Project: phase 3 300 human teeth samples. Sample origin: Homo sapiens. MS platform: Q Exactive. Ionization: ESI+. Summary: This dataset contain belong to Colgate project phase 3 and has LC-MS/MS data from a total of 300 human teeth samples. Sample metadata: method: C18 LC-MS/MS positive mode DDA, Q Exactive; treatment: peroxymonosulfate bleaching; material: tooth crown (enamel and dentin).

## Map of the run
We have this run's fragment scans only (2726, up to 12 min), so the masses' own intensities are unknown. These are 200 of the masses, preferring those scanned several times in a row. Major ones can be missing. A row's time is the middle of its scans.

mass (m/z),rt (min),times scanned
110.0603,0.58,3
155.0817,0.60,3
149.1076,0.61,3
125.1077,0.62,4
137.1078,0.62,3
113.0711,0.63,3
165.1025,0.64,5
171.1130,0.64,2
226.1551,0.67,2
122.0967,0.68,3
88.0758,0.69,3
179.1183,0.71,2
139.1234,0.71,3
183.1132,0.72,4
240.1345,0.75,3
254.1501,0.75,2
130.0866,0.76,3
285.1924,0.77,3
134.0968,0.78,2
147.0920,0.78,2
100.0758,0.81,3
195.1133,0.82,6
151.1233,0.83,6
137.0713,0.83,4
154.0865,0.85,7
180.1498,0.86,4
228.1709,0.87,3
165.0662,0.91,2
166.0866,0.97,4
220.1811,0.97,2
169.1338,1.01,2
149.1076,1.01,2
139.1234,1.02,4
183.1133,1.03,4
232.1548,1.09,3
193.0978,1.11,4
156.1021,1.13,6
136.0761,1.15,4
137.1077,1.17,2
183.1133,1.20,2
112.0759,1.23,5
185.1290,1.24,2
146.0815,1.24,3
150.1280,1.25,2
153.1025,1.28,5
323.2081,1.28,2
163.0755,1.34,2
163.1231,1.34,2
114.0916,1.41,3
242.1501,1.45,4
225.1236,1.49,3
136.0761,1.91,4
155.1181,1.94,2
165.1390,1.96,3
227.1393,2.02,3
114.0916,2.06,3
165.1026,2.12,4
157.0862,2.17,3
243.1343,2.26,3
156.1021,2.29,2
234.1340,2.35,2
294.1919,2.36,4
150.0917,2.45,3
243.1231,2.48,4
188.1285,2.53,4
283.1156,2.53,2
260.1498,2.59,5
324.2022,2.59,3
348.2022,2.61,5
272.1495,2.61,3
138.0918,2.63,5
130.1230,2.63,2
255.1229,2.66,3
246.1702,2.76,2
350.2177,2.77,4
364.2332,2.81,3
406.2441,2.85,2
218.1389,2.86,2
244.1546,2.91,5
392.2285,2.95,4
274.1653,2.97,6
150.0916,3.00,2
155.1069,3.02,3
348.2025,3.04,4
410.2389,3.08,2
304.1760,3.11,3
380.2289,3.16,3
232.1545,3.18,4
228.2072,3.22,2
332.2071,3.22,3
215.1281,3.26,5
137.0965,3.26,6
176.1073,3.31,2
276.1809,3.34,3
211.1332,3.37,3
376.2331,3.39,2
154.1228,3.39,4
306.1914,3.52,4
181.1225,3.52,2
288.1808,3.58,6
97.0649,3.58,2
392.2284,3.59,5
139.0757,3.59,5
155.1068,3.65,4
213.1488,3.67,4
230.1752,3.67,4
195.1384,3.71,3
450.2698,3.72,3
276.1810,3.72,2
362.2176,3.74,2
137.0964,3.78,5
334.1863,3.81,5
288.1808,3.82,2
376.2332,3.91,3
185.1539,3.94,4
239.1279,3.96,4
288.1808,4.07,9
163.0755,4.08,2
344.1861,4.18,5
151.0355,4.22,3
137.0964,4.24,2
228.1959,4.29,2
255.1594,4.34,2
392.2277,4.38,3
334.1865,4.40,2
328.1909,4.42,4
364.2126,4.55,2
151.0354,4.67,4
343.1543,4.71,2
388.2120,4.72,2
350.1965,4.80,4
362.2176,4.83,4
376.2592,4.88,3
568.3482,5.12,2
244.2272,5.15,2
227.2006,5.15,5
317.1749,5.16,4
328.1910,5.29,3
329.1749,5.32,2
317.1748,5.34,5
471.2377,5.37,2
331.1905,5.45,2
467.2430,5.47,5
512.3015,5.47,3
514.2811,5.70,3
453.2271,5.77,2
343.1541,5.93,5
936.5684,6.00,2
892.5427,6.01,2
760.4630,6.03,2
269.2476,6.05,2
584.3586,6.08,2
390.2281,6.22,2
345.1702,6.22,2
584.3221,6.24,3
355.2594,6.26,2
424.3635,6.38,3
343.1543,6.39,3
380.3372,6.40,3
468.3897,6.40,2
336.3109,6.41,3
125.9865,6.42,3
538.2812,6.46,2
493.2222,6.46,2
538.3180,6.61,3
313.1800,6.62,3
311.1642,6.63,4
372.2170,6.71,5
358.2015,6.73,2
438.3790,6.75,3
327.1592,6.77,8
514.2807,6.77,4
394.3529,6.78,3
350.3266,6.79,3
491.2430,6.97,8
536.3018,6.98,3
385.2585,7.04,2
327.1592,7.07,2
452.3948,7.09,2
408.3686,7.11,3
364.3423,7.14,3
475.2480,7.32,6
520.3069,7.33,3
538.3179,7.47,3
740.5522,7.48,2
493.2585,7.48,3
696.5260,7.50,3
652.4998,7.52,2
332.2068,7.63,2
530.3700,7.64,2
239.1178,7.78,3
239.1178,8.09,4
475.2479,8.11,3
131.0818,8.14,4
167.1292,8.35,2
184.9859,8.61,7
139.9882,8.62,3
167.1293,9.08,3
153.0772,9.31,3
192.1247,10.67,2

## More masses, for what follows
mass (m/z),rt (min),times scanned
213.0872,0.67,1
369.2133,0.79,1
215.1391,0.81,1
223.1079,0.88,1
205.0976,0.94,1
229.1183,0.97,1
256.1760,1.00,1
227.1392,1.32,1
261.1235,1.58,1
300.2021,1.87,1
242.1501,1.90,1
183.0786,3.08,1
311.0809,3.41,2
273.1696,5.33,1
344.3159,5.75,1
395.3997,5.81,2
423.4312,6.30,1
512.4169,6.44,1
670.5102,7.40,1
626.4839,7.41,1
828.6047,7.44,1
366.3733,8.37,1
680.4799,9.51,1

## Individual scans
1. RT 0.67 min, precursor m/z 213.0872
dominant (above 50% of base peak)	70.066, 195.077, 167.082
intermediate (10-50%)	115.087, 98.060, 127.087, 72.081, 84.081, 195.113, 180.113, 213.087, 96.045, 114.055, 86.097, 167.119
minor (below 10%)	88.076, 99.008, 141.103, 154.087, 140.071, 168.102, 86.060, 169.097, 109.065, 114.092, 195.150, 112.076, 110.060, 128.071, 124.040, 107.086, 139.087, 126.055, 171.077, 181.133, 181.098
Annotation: Tentatively 4-oxo-4-[(2-oxopiperidin-3-yl)amino]but-2-enoic acid, O=C(O)C=CC(=O)NC1CCCNC1=O or a related isomer (C9H12N2O4, [M+H]+). Class: Carboxylic acids and derivatives.
Structure candidates for C9H12N2O4 [M+H]+, most likely first:
  4-oxo-4-[(2-oxopiperidin-3-yl)amino]but-2-enoic acid, O=C(O)C=CC(=O)NC1CCCNC1=O 0.20
  other 0.80
Assigned peaks:
  m/z 70.066 C4H8N+
  m/z 72.081 C4H10N+
  m/z 84.081 C5H10N+
  m/z 86.060 C4H8NO+
  m/z 88.076 C4H10NO+
  m/z 96.045 C5H6NO+
  m/z 98.060 C5H8NO+
  m/z 99.008 C4H3O3+
  m/z 107.086 C8H11+
  m/z 109.065 C7H9O+
  m/z 110.060 C6H8NO+
  m/z 112.076 C6H10NO+
  m/z 114.055 C5H8NO2+
  m/z 114.092 C6H12NO+
  m/z 115.087 C5H11N2O+
  m/z 124.040 C6H6NO2+
  m/z 126.055 C6H8NO2+
  m/z 127.087 C6H11N2O+
  m/z 128.071 C6H10NO2+
  m/z 139.087 C7H11N2O+
  m/z 140.071 C7H10NO2+
  m/z 141.103 C7H13N2O+
  m/z 154.087 C8H12NO2+
  m/z 167.082 C8H11N2O2+
  m/z 169.097 C8H13N2O2+
  m/z 171.077 C7H11N2O3+
  m/z 195.077 C9H11N2O3+
  m/z 213.087 C9H13N2O4+ precursor

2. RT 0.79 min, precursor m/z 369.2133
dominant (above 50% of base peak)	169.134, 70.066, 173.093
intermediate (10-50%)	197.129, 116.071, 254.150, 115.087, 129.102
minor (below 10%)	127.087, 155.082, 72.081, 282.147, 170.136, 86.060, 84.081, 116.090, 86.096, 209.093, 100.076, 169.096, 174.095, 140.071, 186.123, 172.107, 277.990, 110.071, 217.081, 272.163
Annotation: Likely Pro-Val-Gly-Pro, CC(C)C(NC(=O)C1CCCN1)C(=O)NCC(=O)N1CCCC1C(=O)O or a close isomer (C17H28N4O5, [M+H]+). Class: Polypeptides.
Assigned peaks:
  m/z 70.066 C4H8N+
  m/z 72.081 C4H10N+
  m/z 84.081 C5H10N+
  m/z 86.060 C4H8NO+
  m/z 115.087 C5H11N2O+
  m/z 116.071 C5H10NO2+
  m/z 127.087 C6H11N2O+
  m/z 129.102 C6H13N2O+
  m/z 155.082 C7H11N2O2+
  m/z 169.134 C9H17N2O+
  m/z 173.093 C7H13N2O3+
  m/z 197.129 C10H17N2O2+
  m/z 254.150 C12H20N3O3+

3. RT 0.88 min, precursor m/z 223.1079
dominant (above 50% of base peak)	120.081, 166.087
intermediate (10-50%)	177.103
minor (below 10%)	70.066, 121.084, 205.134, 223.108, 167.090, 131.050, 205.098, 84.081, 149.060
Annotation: Level 2: Glycyl-L-phenylalanine | C11H14N2O3 | [M+H]+ | NCC(=O)NC(Cc1ccccc1)C(=O)O.
Assigned peaks:
  m/z 120.081 C8H10N+ phenylalanine immonium
  m/z 131.050 C9H7O+
  m/z 149.060 C9H9O2+
  m/z 166.087 C9H12NO2+
  m/z 177.103 C10H13N2O+
  m/z 205.098 C11H13N2O2+
  m/z 223.108 C11H15N2O3+ precursor

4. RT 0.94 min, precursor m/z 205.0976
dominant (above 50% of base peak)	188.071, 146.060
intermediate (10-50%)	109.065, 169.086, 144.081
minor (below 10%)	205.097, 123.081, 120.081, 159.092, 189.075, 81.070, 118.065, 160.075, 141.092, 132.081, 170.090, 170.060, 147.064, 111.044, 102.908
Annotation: C11H12N2O2, [M+H]+: Tryptophan or an isomer (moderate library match). NC(Cc1c[nH]c2ccccc12)C(=O)O Could also be O=C(O)CNCc1c[nH]c2ccccc12.
Assigned peaks:
  m/z 118.065 C8H8N+
  m/z 132.081 C9H10N+
  m/z 144.081 C10H10N+
  m/z 146.060 C9H8NO+
  m/z 159.092 C10H11N2+
  m/z 160.075 C10H10NO+
  m/z 170.060 C11H8NO+
  m/z 188.071 C11H10NO2+
  m/z 205.097 C11H13N2O2+ precursor

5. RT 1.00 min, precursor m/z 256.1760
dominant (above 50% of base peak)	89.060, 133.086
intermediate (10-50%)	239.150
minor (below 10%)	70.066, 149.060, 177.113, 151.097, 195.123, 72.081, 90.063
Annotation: [M+NH4]+ of C10H22O6; best candidate, uncertain: pentaethylene glycol, OCCOCCOCCOCCOCCO. Class: Organooxygen compounds.
Structure candidates for C10H22O6 [M+NH4]+, most likely first:
  pentaethylene glycol, OCCOCCOCCOCCOCCO 0.57
  other 0.43
Assigned peaks:
  m/z 89.060 C4H9O2+
  m/z 133.086 C6H13O3+
  m/z 177.113 C8H17O4+
  m/z 239.150 C10H23O6+

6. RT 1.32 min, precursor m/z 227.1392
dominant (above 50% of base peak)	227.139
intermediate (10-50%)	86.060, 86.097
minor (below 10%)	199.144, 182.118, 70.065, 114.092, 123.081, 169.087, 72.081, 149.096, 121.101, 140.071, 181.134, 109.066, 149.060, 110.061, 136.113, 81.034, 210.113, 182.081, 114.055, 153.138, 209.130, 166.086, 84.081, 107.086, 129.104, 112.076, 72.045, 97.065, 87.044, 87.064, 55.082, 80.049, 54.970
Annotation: Level 3: C11H18N2O3 | [M+H]+ | cyclo(L-Leu-L-4-Hyp) or isomer | CC(C)CC1NC(=O)C2CC(O)CN2C1=O.
Assigned peaks:
  m/z 70.065 C4H8N+
  m/z 72.045 C3H6NO+
  m/z 80.049 C5H6N+
  m/z 86.060 C4H8NO+
  m/z 86.097 C5H12N+
  m/z 107.086 C8H11+
  m/z 114.055 C5H8NO2+
  m/z 114.092 C6H12NO+
  m/z 136.113 C9H14N+
  m/z 181.134 C10H17N2O+
  m/z 182.118 C10H16NO2+
  m/z 199.144 C10H19N2O2+
  m/z 210.113 C11H16NO3+
  m/z 227.139 C11H19N2O3+ precursor

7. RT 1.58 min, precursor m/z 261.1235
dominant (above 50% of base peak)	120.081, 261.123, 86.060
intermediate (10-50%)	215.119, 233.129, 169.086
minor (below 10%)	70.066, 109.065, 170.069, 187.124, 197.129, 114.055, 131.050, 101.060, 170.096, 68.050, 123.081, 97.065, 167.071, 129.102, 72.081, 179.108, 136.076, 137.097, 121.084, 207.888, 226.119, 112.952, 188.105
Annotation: Likely cyclo(-L-Phe-D-6-Hyp), O=C1C(Cc2ccccc2)N=C(O)C2(O)CCCN12 or a close isomer (C14H16N2O3, [M+H]+).
Assigned peaks:
  m/z 68.050 C4H6N+
  m/z 70.066 C4H8N+
  m/z 86.060 C4H8NO+
  m/z 97.065 C6H9O+
  m/z 101.060 C5H9O2+
  m/z 109.065 C7H9O+
  m/z 114.055 C5H8NO2+
  m/z 120.081 C8H10N+
  m/z 129.102 C6H13N2O+
  m/z 131.050 C9H7O+
  m/z 167.071 C9H11O3+
  m/z 169.086 C9H13O3+
  m/z 170.096 C12H12N+
  m/z 187.124 C12H15N2+
  m/z 215.119 C13H15N2O+
  m/z 233.129 C13H17N2O2+
  m/z 261.123 C14H17N2O3+ precursor

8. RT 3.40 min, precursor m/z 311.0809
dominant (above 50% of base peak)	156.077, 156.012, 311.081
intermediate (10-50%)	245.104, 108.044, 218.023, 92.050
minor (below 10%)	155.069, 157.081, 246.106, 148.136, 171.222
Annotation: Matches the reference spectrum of Sulfadimethoxine. Formula C12H14N4O4S, ion [M+H]+, structure COc1cc(NS(=O)(=O)c2ccc(N)cc2)nc(OC)n1. Ambiguous: Sulfadoxine (COc1ncnc(NS(=O)(=O)c2ccc(N)cc2)c1OC) fits too.
Assigned peaks:
  m/z 92.050 C6H6N+
  m/z 108.044 C6H6NO+
  m/z 156.012 C6H6NO2S+
  m/z 156.077 C6H10N3O2+
  m/z 218.023 C6H8N3O4S+
  m/z 245.104 C12H13N4O2+
  m/z 311.081 C12H15N4O4S+ precursor

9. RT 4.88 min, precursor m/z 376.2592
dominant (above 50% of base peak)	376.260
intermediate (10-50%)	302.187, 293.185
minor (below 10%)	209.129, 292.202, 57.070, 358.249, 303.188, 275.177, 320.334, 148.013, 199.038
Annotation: Likely CC(C)(C)C(=O)Nc1cc(NC(=O)C(C)(C)C)cc(NC(=O)C(C)(C)C)c1 (C21H33N3O3, [M+H]+).
Structure candidates for C21H33N3O3 [M+H]+, most likely first:
  CC(C)(C)C(=O)Nc1cc(NC(=O)C(C)(C)C)cc(NC(=O)C(C)(C)C)c1 0.76
  other 0.24
Assigned peaks:
  m/z 57.070 C4H9+
  m/z 209.129 C11H17N2O2+
  m/z 275.177 C16H23N2O2+
  m/z 292.202 C16H26N3O2+
  m/z 302.187 C17H24N3O2+
  m/z 358.249 C21H32N3O2+
  m/z 376.260 C21H34N3O3+ precursor

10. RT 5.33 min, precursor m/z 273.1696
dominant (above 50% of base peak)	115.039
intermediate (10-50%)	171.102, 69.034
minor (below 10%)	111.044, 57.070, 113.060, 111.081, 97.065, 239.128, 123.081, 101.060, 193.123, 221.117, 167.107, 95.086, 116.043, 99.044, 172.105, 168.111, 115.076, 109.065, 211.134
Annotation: [M+H]+ of C14H24O5; best candidate, uncertain: dibutyl oxolane-2,5-dicarboxylate, CCCCOC(=O)C1CCC(C(=O)OCCCC)O1.
Structure candidates for C14H24O5 [M+H]+, most likely first:
  dibutyl oxolane-2,5-dicarboxylate, CCCCOC(=O)C1CCC(C(=O)OCCCC)O1 0.52
  bis(2-methylpropyl) oxolane-2,5-dicarboxylate, CC(C)COC(=O)C1CCC(C(=O)OCC(C)C)O1 0.06
  other 0.42
Assigned peaks:
  m/z 57.070 C4H9+
  m/z 69.034 C4H5O+
  m/z 97.065 C6H9O+
  m/z 101.060 C5H9O2+
  m/z 111.044 C6H7O2+
  m/z 111.081 C7H11O+
  m/z 113.060 C6H9O2+
  m/z 115.039 C5H7O3+
  m/z 171.102 C9H15O3+
  m/z 193.123 C12H17O2+
  m/z 239.128 C13H19O4+

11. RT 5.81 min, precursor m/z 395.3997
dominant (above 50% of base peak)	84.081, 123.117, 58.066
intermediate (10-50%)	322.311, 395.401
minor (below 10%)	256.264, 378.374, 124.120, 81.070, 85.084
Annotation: Likely N-(2,2,6,6-tetramethylpiperidin-4-yl)hexadecanamide, CCCCCCCCCCCCCCCC(=O)NC1CC(C)(C)NC(C)(C)C1 or a close isomer (C25H50N2O, [M+H]+).
Assigned peaks:
  m/z 58.066 C3H8N+
  m/z 84.081 C5H10N+
  m/z 123.117 C9H15+
  m/z 256.264 C16H34NO+
  m/z 322.311 C21H40NO+
  m/z 378.374 C25H48NO+
  m/z 395.401 C25H51N2O+ precursor

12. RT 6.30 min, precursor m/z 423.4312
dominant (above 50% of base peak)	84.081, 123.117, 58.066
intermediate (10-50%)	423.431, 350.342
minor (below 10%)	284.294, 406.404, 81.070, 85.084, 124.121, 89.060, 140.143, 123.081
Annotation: Likely N-(2,2,6,6-tetramethylpiperidin-4-yl)octadecanamide, CCCCCCCCCCCCCCCCCC(=O)NC1CC(C)(C)NC(C)(C)C1 or a close isomer (C27H54N2O, [M+H]+).
Assigned peaks:
  m/z 58.066 C3H8N+
  m/z 81.070 C6H9+
  m/z 84.081 C5H10N+
  m/z 123.117 C9H15+
  m/z 350.342 C23H44NO+
  m/z 406.404 C27H52NO+
  m/z 423.431 C27H55N2O+ precursor

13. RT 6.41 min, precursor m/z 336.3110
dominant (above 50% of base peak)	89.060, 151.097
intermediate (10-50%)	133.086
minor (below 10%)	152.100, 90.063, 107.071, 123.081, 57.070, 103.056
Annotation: Likely Triethylene Glycol Monododecyl Ether, CCCCCCCCCCCCOCCOCCOCCO or a close isomer (C18H38O4, [M+NH4]+). Class: Organooxygen compounds.
Assigned peaks:
  m/z 107.071 C4H11O3+
  m/z 151.097 C6H15O4+

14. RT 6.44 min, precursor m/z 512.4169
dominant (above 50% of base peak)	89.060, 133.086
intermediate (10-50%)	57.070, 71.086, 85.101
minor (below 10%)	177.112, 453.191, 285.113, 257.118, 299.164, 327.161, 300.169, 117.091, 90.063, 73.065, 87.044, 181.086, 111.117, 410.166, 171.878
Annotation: Tentatively Dodecylheptaglycol, CCCCCCCCCCCCOCCOCCOCCOCCOCCOCCOCCO or a related isomer (C26H54O8, [M+NH4]+).
Assigned peaks:
  m/z 57.070 C4H9+
  m/z 71.086 C5H11+
  m/z 85.101 C6H13+
  m/z 89.060 C4H9O2+
  m/z 133.086 C6H13O3+
  m/z 177.112 C8H17O4+

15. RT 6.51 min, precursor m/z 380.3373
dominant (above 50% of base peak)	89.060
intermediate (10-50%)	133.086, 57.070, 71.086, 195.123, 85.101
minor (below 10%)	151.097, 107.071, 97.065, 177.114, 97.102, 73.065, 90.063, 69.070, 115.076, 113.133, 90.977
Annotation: Likely 3,6,9,12-Tetraoxatetracosan-1-ol, CCCCCCCCCCCCOCCOCCOCCOCCO or a close isomer (C20H42O5, [M+NH4]+). Class: Organooxygen compounds.
Assigned peaks:
  m/z 57.070 C4H9+
  m/z 71.086 C5H11+
  m/z 85.101 C6H13+
  m/z 107.071 C4H11O3+
  m/z 151.097 C6H15O4+
  m/z 195.123 C8H19O5+

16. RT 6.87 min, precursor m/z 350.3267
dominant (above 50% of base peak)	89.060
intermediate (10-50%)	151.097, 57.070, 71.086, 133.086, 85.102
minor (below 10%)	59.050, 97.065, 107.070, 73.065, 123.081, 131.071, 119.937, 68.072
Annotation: Tentatively 2-[2-(2-tridecoxyethoxy)ethoxy]ethanol, CCCCCCCCCCCCCOCCOCCOCCO or a related isomer (C19H40O4, [M+NH4]+). Class: Organooxygen compounds.
Assigned peaks:
  m/z 57.070 C4H9+
  m/z 59.050 C3H7O+
  m/z 71.086 C5H11+
  m/z 85.102 C6H13+
  m/z 97.065 C6H9O+
  m/z 151.097 C6H15O4+

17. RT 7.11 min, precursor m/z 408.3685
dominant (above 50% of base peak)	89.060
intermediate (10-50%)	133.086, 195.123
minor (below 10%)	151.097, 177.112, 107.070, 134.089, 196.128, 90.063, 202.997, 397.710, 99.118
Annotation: Tentatively 2-[2-[2-(2-tetradecoxyethoxy)ethoxy]ethoxy]ethanol, CCCCCCCCCCCCCCOCCOCCOCCOCCO or a related isomer (C22H46O5, [M+NH4]+).
Assigned peaks:
  m/z 107.070 C4H11O3+
  m/z 151.097 C6H15O4+
  m/z 195.123 C8H19O5+

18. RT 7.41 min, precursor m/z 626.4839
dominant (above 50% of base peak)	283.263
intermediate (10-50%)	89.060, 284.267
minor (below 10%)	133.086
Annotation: Likely CCCCCCCCCCCCCCCC(=O)OCCOCCOCCOCCOCCOCCOCCOCCO or a close isomer (C32H64O10, [M+NH4]+).
Assigned peaks:
  m/z 89.060 C4H9O2+
  m/z 133.086 C6H13O3+
  m/z 283.263 C18H35O2+

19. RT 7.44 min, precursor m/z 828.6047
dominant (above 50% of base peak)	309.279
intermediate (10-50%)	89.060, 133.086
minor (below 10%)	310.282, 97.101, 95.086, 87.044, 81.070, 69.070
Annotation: Tentatively CCCCCCCCC=CCCCCCCCC(=O)OCCOCCOCCOCCOCCOCCOCCOCCOCCOCCOCCOCCO or a related isomer (C42H82O14, [M+NH4]+).
Assigned peaks:
  m/z 89.060 C4H9O2+
  m/z 133.086 C6H13O3+
  m/z 309.279 C20H37O2+

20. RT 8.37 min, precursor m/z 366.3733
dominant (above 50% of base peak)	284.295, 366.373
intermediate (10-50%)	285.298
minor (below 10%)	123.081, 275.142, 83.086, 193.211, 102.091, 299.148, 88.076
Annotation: Likely N-cyclohexyloctadecanamide, CCCCCCCCCCCCCCCCCC(=O)NC1CCCCC1 or a close isomer (C24H47NO, [M+H]+).
Assigned peaks:
  m/z 284.295 C18H38NO+
  m/z 366.373 C24H48NO+ precursor

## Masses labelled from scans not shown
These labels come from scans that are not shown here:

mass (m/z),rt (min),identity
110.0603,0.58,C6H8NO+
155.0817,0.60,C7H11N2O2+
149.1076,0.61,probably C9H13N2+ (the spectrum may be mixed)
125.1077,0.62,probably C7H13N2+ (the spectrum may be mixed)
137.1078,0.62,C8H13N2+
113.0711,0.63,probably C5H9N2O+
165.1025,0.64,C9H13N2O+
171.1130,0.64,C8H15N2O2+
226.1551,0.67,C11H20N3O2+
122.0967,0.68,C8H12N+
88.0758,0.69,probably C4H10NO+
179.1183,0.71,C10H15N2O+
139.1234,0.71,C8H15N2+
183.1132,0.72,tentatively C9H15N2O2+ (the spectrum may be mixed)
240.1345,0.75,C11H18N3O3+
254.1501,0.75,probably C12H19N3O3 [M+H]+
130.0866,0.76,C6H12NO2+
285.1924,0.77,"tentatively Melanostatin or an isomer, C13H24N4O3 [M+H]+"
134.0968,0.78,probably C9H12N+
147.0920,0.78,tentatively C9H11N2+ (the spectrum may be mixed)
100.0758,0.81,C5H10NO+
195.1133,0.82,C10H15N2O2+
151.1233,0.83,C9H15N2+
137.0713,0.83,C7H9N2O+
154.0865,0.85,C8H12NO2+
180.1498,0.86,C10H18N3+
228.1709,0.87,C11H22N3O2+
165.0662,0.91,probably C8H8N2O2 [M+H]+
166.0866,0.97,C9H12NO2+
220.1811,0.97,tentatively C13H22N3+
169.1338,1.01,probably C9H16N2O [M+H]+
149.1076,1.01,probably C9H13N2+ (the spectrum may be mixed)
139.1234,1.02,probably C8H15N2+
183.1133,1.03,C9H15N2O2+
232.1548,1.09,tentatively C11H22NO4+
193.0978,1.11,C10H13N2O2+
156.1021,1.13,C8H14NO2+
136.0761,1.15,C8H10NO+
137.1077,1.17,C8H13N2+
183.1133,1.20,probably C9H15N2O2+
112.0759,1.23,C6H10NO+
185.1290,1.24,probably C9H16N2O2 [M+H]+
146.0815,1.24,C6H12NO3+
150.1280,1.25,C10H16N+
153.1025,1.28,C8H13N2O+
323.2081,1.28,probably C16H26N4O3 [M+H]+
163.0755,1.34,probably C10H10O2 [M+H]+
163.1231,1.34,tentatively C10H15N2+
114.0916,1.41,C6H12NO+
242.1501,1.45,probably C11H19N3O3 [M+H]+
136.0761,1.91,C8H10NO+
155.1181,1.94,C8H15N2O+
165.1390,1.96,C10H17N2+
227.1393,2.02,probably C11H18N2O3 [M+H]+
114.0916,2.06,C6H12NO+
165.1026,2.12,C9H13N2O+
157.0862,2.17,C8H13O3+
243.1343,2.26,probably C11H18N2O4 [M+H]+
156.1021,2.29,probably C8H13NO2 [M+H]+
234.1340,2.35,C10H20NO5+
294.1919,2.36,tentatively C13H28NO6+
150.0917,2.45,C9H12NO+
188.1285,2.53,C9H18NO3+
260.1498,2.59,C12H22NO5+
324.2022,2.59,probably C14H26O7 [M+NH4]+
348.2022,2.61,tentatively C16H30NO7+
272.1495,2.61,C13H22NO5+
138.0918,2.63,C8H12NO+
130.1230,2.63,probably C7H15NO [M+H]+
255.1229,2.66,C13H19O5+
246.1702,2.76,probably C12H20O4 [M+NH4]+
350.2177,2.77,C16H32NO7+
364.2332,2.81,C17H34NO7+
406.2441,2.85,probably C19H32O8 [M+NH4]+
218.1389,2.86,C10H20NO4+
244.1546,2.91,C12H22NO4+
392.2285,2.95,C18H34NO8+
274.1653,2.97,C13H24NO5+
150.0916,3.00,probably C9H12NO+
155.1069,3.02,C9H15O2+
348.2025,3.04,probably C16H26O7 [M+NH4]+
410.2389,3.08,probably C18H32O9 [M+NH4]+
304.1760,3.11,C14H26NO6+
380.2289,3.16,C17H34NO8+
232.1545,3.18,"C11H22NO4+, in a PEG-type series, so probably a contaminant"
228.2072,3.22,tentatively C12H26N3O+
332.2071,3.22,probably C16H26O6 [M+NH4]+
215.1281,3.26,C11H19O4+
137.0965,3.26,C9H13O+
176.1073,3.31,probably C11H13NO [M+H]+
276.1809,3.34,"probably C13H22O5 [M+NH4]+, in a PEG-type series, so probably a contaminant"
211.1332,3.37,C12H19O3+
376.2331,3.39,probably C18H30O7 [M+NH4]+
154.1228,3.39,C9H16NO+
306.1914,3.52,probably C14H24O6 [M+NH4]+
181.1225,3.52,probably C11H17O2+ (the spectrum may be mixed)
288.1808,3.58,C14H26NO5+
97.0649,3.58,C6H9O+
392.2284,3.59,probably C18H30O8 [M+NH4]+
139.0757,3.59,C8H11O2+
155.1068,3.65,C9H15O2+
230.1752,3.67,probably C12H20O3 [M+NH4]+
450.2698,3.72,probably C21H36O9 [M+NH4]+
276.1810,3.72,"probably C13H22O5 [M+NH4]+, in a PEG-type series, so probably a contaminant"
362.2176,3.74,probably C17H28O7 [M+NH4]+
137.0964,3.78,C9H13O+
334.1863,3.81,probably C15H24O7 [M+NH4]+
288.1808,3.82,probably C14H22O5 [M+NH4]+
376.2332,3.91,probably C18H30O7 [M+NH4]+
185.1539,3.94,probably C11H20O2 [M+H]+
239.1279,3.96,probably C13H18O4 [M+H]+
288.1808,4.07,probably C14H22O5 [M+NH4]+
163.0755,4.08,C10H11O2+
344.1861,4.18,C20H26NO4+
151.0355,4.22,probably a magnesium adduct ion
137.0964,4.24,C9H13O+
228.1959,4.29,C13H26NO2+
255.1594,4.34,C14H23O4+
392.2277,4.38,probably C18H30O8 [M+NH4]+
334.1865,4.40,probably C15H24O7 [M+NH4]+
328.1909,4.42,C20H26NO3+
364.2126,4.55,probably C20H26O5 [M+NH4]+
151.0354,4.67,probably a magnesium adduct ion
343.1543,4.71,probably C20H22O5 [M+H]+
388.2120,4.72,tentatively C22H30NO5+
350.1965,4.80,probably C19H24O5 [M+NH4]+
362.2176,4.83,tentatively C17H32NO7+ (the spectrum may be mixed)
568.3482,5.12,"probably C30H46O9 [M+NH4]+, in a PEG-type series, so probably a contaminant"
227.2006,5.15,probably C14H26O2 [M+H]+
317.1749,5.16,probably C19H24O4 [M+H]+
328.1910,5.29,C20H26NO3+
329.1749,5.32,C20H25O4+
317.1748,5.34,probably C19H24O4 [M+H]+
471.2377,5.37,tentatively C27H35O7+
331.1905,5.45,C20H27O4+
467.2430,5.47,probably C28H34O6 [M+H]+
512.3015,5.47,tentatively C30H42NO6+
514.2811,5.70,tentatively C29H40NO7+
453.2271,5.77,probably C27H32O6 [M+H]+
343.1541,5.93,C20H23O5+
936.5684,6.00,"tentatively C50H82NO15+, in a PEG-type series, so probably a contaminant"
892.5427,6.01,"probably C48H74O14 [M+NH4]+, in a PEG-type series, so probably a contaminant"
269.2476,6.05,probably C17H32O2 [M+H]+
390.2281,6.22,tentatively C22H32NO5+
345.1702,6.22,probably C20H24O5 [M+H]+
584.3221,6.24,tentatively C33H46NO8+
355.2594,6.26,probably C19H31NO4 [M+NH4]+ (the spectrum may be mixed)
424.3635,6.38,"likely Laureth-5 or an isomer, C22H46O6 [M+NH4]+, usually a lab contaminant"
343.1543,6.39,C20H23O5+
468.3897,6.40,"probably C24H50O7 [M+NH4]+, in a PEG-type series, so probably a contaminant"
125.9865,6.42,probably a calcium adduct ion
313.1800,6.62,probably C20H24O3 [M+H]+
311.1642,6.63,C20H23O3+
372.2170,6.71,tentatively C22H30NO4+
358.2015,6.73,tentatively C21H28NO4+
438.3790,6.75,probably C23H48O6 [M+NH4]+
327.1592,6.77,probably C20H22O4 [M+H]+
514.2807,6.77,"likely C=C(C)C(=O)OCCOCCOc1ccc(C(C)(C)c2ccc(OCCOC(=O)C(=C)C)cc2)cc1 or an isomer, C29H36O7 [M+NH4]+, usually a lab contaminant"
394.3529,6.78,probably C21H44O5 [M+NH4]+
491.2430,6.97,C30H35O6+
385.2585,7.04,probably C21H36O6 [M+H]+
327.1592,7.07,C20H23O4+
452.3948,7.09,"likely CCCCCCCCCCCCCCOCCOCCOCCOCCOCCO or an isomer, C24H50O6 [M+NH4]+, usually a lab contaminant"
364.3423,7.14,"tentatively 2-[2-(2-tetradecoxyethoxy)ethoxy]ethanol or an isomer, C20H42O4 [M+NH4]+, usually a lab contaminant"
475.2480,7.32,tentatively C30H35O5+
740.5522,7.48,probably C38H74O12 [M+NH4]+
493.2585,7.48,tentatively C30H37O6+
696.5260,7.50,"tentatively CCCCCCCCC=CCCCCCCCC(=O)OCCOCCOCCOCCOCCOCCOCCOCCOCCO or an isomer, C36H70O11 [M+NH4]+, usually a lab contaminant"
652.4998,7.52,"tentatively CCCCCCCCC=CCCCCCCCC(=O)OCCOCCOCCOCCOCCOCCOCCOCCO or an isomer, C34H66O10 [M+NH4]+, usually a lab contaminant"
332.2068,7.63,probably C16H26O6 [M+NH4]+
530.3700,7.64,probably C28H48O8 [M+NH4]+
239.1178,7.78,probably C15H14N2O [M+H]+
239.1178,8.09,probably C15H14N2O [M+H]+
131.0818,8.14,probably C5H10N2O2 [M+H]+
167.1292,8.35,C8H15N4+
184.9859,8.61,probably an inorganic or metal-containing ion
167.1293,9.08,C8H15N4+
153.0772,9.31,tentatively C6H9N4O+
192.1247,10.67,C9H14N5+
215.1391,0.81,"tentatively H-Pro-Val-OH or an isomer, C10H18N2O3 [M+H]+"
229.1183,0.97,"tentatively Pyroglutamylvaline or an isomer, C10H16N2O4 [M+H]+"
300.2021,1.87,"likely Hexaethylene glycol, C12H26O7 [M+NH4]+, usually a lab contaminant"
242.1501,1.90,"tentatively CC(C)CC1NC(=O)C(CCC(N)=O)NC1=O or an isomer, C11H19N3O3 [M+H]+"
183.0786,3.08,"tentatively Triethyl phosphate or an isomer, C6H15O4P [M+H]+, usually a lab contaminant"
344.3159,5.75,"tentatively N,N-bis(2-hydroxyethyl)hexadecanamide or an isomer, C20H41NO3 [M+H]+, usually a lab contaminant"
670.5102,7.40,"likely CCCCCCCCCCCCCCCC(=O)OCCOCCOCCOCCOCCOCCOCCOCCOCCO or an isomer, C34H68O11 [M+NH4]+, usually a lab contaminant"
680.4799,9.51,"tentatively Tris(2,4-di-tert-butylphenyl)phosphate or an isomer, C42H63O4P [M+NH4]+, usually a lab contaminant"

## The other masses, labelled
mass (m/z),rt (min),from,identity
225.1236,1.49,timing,probably [M+H-NH3]+ of the molecule that gives 242.1501 (C11H19N3O3)
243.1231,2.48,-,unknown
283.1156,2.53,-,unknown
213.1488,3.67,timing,probably [M+H]+ of the molecule that gives 230.1752 (C12H20O3)
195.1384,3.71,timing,probably [M+H-H2O]+ of the molecule that gives 230.1752 (C12H20O3)
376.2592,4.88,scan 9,"likely CC(C)(C)C(=O)Nc1cc(NC(=O)C(C)(C)C)cc(NC(=O)C(C)(C)C)c1, C21H33N3O3 [M+H]+, usually a lab contaminant"
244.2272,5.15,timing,probably [M+NH4]+ of the molecule that gives 227.2006 (C14H26O2)
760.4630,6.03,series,"likely an ethoxylated polymer, in a series 44.026 Da apart in neutral mass"
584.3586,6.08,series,"likely an ethoxylated polymer, in a series 44.026 Da apart in neutral mass"
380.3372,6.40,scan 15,"likely 3,6,9,12-Tetraoxatetracosan-1-ol or an isomer, C20H42O5 [M+NH4]+, usually a lab contaminant"
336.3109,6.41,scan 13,"likely Triethylene Glycol Monododecyl Ether or an isomer, C18H38O4 [M+NH4]+, usually a lab contaminant"
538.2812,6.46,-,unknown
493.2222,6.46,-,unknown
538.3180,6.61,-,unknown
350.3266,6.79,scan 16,"tentatively 2-[2-(2-tridecoxyethoxy)ethoxy]ethanol or an isomer, C19H40O4 [M+NH4]+, usually a lab contaminant"
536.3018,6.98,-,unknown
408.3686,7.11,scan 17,"tentatively 2-[2-[2-(2-tetradecoxyethoxy)ethoxy]ethoxy]ethanol or an isomer, C22H46O5 [M+NH4]+, usually a lab contaminant"
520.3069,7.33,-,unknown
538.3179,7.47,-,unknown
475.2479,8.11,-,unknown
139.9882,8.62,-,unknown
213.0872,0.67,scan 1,"tentatively 4-oxo-4-[(2-oxopiperidin-3-yl)amino]but-2-enoic acid or an isomer, C9H12N2O4 [M+H]+"
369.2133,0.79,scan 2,"likely Pro-Val-Gly-Pro or an isomer, C17H28N4O5 [M+H]+"
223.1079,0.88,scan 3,"putatively Glycyl-L-phenylalanine, C11H14N2O3 [M+H]+"
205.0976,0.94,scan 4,"tentatively Tryptophan or an isomer, C11H12N2O2 [M+H]+"
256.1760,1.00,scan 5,"tentatively pentaethylene glycol, C10H22O6 [M+NH4]+, usually a lab contaminant"
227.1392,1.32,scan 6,"tentatively cyclo(L-Leu-L-4-Hyp) or an isomer, C11H18N2O3 [M+H]+"
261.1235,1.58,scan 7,"likely cyclo(-L-Phe-D-6-Hyp) or an isomer, C14H16N2O3 [M+H]+"
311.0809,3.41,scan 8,"putatively Sulfadimethoxine or an isomer, C12H14N4O4S [M+H]+, often an added standard"
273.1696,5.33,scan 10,"tentatively dibutyl oxolane-2,5-dicarboxylate, C14H24O5 [M+H]+"
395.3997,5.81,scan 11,"likely N-(2,2,6,6-tetramethylpiperidin-4-yl)hexadecanamide or an isomer, C25H50N2O [M+H]+, usually a lab contaminant"
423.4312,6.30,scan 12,"likely N-(2,2,6,6-tetramethylpiperidin-4-yl)octadecanamide or an isomer, C27H54N2O [M+H]+, usually a lab contaminant"
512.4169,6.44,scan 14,"tentatively Dodecylheptaglycol or an isomer, C26H54O8 [M+NH4]+, usually a lab contaminant"
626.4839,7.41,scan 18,"likely CCCCCCCCCCCCCCCC(=O)OCCOCCOCCOCCOCCOCCOCCOCCO or an isomer, C32H64O10 [M+NH4]+, usually a lab contaminant"
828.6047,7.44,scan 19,"tentatively CCCCCCCCC=CCCCCCCCC(=O)OCCOCCOCCOCCOCCOCCOCCOCCOCCOCCOCCOCCO or an isomer, C42H82O14 [M+NH4]+, usually a lab contaminant"
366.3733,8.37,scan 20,"likely N-cyclohexyloctadecanamide or an isomer, C24H47NO [M+H]+, usually a lab contaminant"

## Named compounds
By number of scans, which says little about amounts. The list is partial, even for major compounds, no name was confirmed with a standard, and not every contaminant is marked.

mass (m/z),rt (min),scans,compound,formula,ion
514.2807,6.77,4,"likely C=C(C)C(=O)OCCOCCOc1ccc(C(C)(C)c2ccc(OCCOC(=O)C(=C)C)cc2)cc1 or an isomer, usually a lab contaminant",C29H36O7,[M+NH4]+
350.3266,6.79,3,"tentatively 2-[2-(2-tridecoxyethoxy)ethoxy]ethanol or an isomer, usually a lab contaminant",C19H40O4,[M+NH4]+
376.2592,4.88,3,"likely CC(C)(C)C(=O)Nc1cc(NC(=O)C(C)(C)C)cc(NC(=O)C(C)(C)C)c1, usually a lab contaminant",C21H33N3O3,[M+H]+
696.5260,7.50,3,"tentatively CCCCCCCCC=CCCCCCCCC(=O)OCCOCCOCCOCCOCCOCCOCCOCCOCCO or an isomer, usually a lab contaminant",C36H70O11,[M+NH4]+
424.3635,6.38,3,"likely Laureth-5 or an isomer, usually a lab contaminant",C22H46O6,[M+NH4]+
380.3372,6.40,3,"likely 3,6,9,12-Tetraoxatetracosan-1-ol or an isomer, usually a lab contaminant",C20H42O5,[M+NH4]+
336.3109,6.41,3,"likely Triethylene Glycol Monododecyl Ether or an isomer, usually a lab contaminant",C18H38O4,[M+NH4]+
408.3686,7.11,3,"tentatively 2-[2-[2-(2-tetradecoxyethoxy)ethoxy]ethoxy]ethanol or an isomer, usually a lab contaminant",C22H46O5,[M+NH4]+
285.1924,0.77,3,tentatively Melanostatin or an isomer,C13H24N4O3,[M+H]+
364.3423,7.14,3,"tentatively 2-[2-(2-tetradecoxyethoxy)ethoxy]ethanol or an isomer, usually a lab contaminant",C20H42O4,[M+NH4]+
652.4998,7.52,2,"tentatively CCCCCCCCC=CCCCCCCCC(=O)OCCOCCOCCOCCOCCOCCOCCOCCO or an isomer, usually a lab contaminant",C34H66O10,[M+NH4]+
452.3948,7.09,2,"likely CCCCCCCCCCCCCCOCCOCCOCCOCCOCCO or an isomer, usually a lab contaminant",C24H50O6,[M+NH4]+
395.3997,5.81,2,"likely N-(2,2,6,6-tetramethylpiperidin-4-yl)hexadecanamide or an isomer, usually a lab contaminant",C25H50N2O,[M+H]+
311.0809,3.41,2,"putatively Sulfadimethoxine or an isomer, often an added standard",C12H14N4O4S,[M+H]+
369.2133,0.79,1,likely Pro-Val-Gly-Pro or an isomer,C17H28N4O5,[M+H]+
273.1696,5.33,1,"tentatively dibutyl oxolane-2,5-dicarboxylate",C14H24O5,[M+H]+
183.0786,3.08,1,"tentatively Triethyl phosphate or an isomer, usually a lab contaminant",C6H15O4P,[M+H]+
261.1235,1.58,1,likely cyclo(-L-Phe-D-6-Hyp) or an isomer,C14H16N2O3,[M+H]+
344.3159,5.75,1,"tentatively N,N-bis(2-hydroxyethyl)hexadecanamide or an isomer, usually a lab contaminant",C20H41NO3,[M+H]+
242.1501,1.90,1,tentatively CC(C)CC1NC(=O)C(CCC(N)=O)NC1=O or an isomer,C11H19N3O3,[M+H]+
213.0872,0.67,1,tentatively 4-oxo-4-[(2-oxopiperidin-3-yl)amino]but-2-enoic acid or an isomer,C9H12N2O4,[M+H]+
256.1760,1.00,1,"tentatively pentaethylene glycol, usually a lab contaminant",C10H22O6,[M+NH4]+
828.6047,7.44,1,"tentatively CCCCCCCCC=CCCCCCCCC(=O)OCCOCCOCCOCCOCCOCCOCCOCCOCCOCCOCCOCCO or an isomer, usually a lab contaminant",C42H82O14,[M+NH4]+
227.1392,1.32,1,tentatively cyclo(L-Leu-L-4-Hyp) or an isomer,C11H18N2O3,[M+H]+
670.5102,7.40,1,"likely CCCCCCCCCCCCCCCC(=O)OCCOCCOCCOCCOCCOCCOCCOCCOCCO or an isomer, usually a lab contaminant",C34H68O11,[M+NH4]+
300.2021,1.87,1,"likely Hexaethylene glycol, usually a lab contaminant",C12H26O7,[M+NH4]+
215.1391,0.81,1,tentatively H-Pro-Val-OH or an isomer,C10H18N2O3,[M+H]+
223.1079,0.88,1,putatively Glycyl-L-phenylalanine,C11H14N2O3,[M+H]+
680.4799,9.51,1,"tentatively Tris(2,4-di-tert-butylphenyl)phosphate or an isomer, usually a lab contaminant",C42H63O4P,[M+NH4]+
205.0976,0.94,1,tentatively Tryptophan or an isomer,C11H12N2O2,[M+H]+
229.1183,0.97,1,tentatively Pyroglutamylvaline or an isomer,C10H16N2O4,[M+H]+
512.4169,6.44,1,"tentatively Dodecylheptaglycol or an isomer, usually a lab contaminant",C26H54O8,[M+NH4]+
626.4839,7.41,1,"likely CCCCCCCCCCCCCCCC(=O)OCCOCCOCCOCCOCCOCCOCCOCCO or an isomer, usually a lab contaminant",C32H64O10,[M+NH4]+
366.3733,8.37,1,"likely N-cyclohexyloctadecanamide or an isomer, usually a lab contaminant",C24H47NO,[M+H]+
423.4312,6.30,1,"likely N-(2,2,6,6-tetramethylpiperidin-4-yl)octadecanamide or an isomer, usually a lab contaminant",C27H54N2O,[M+H]+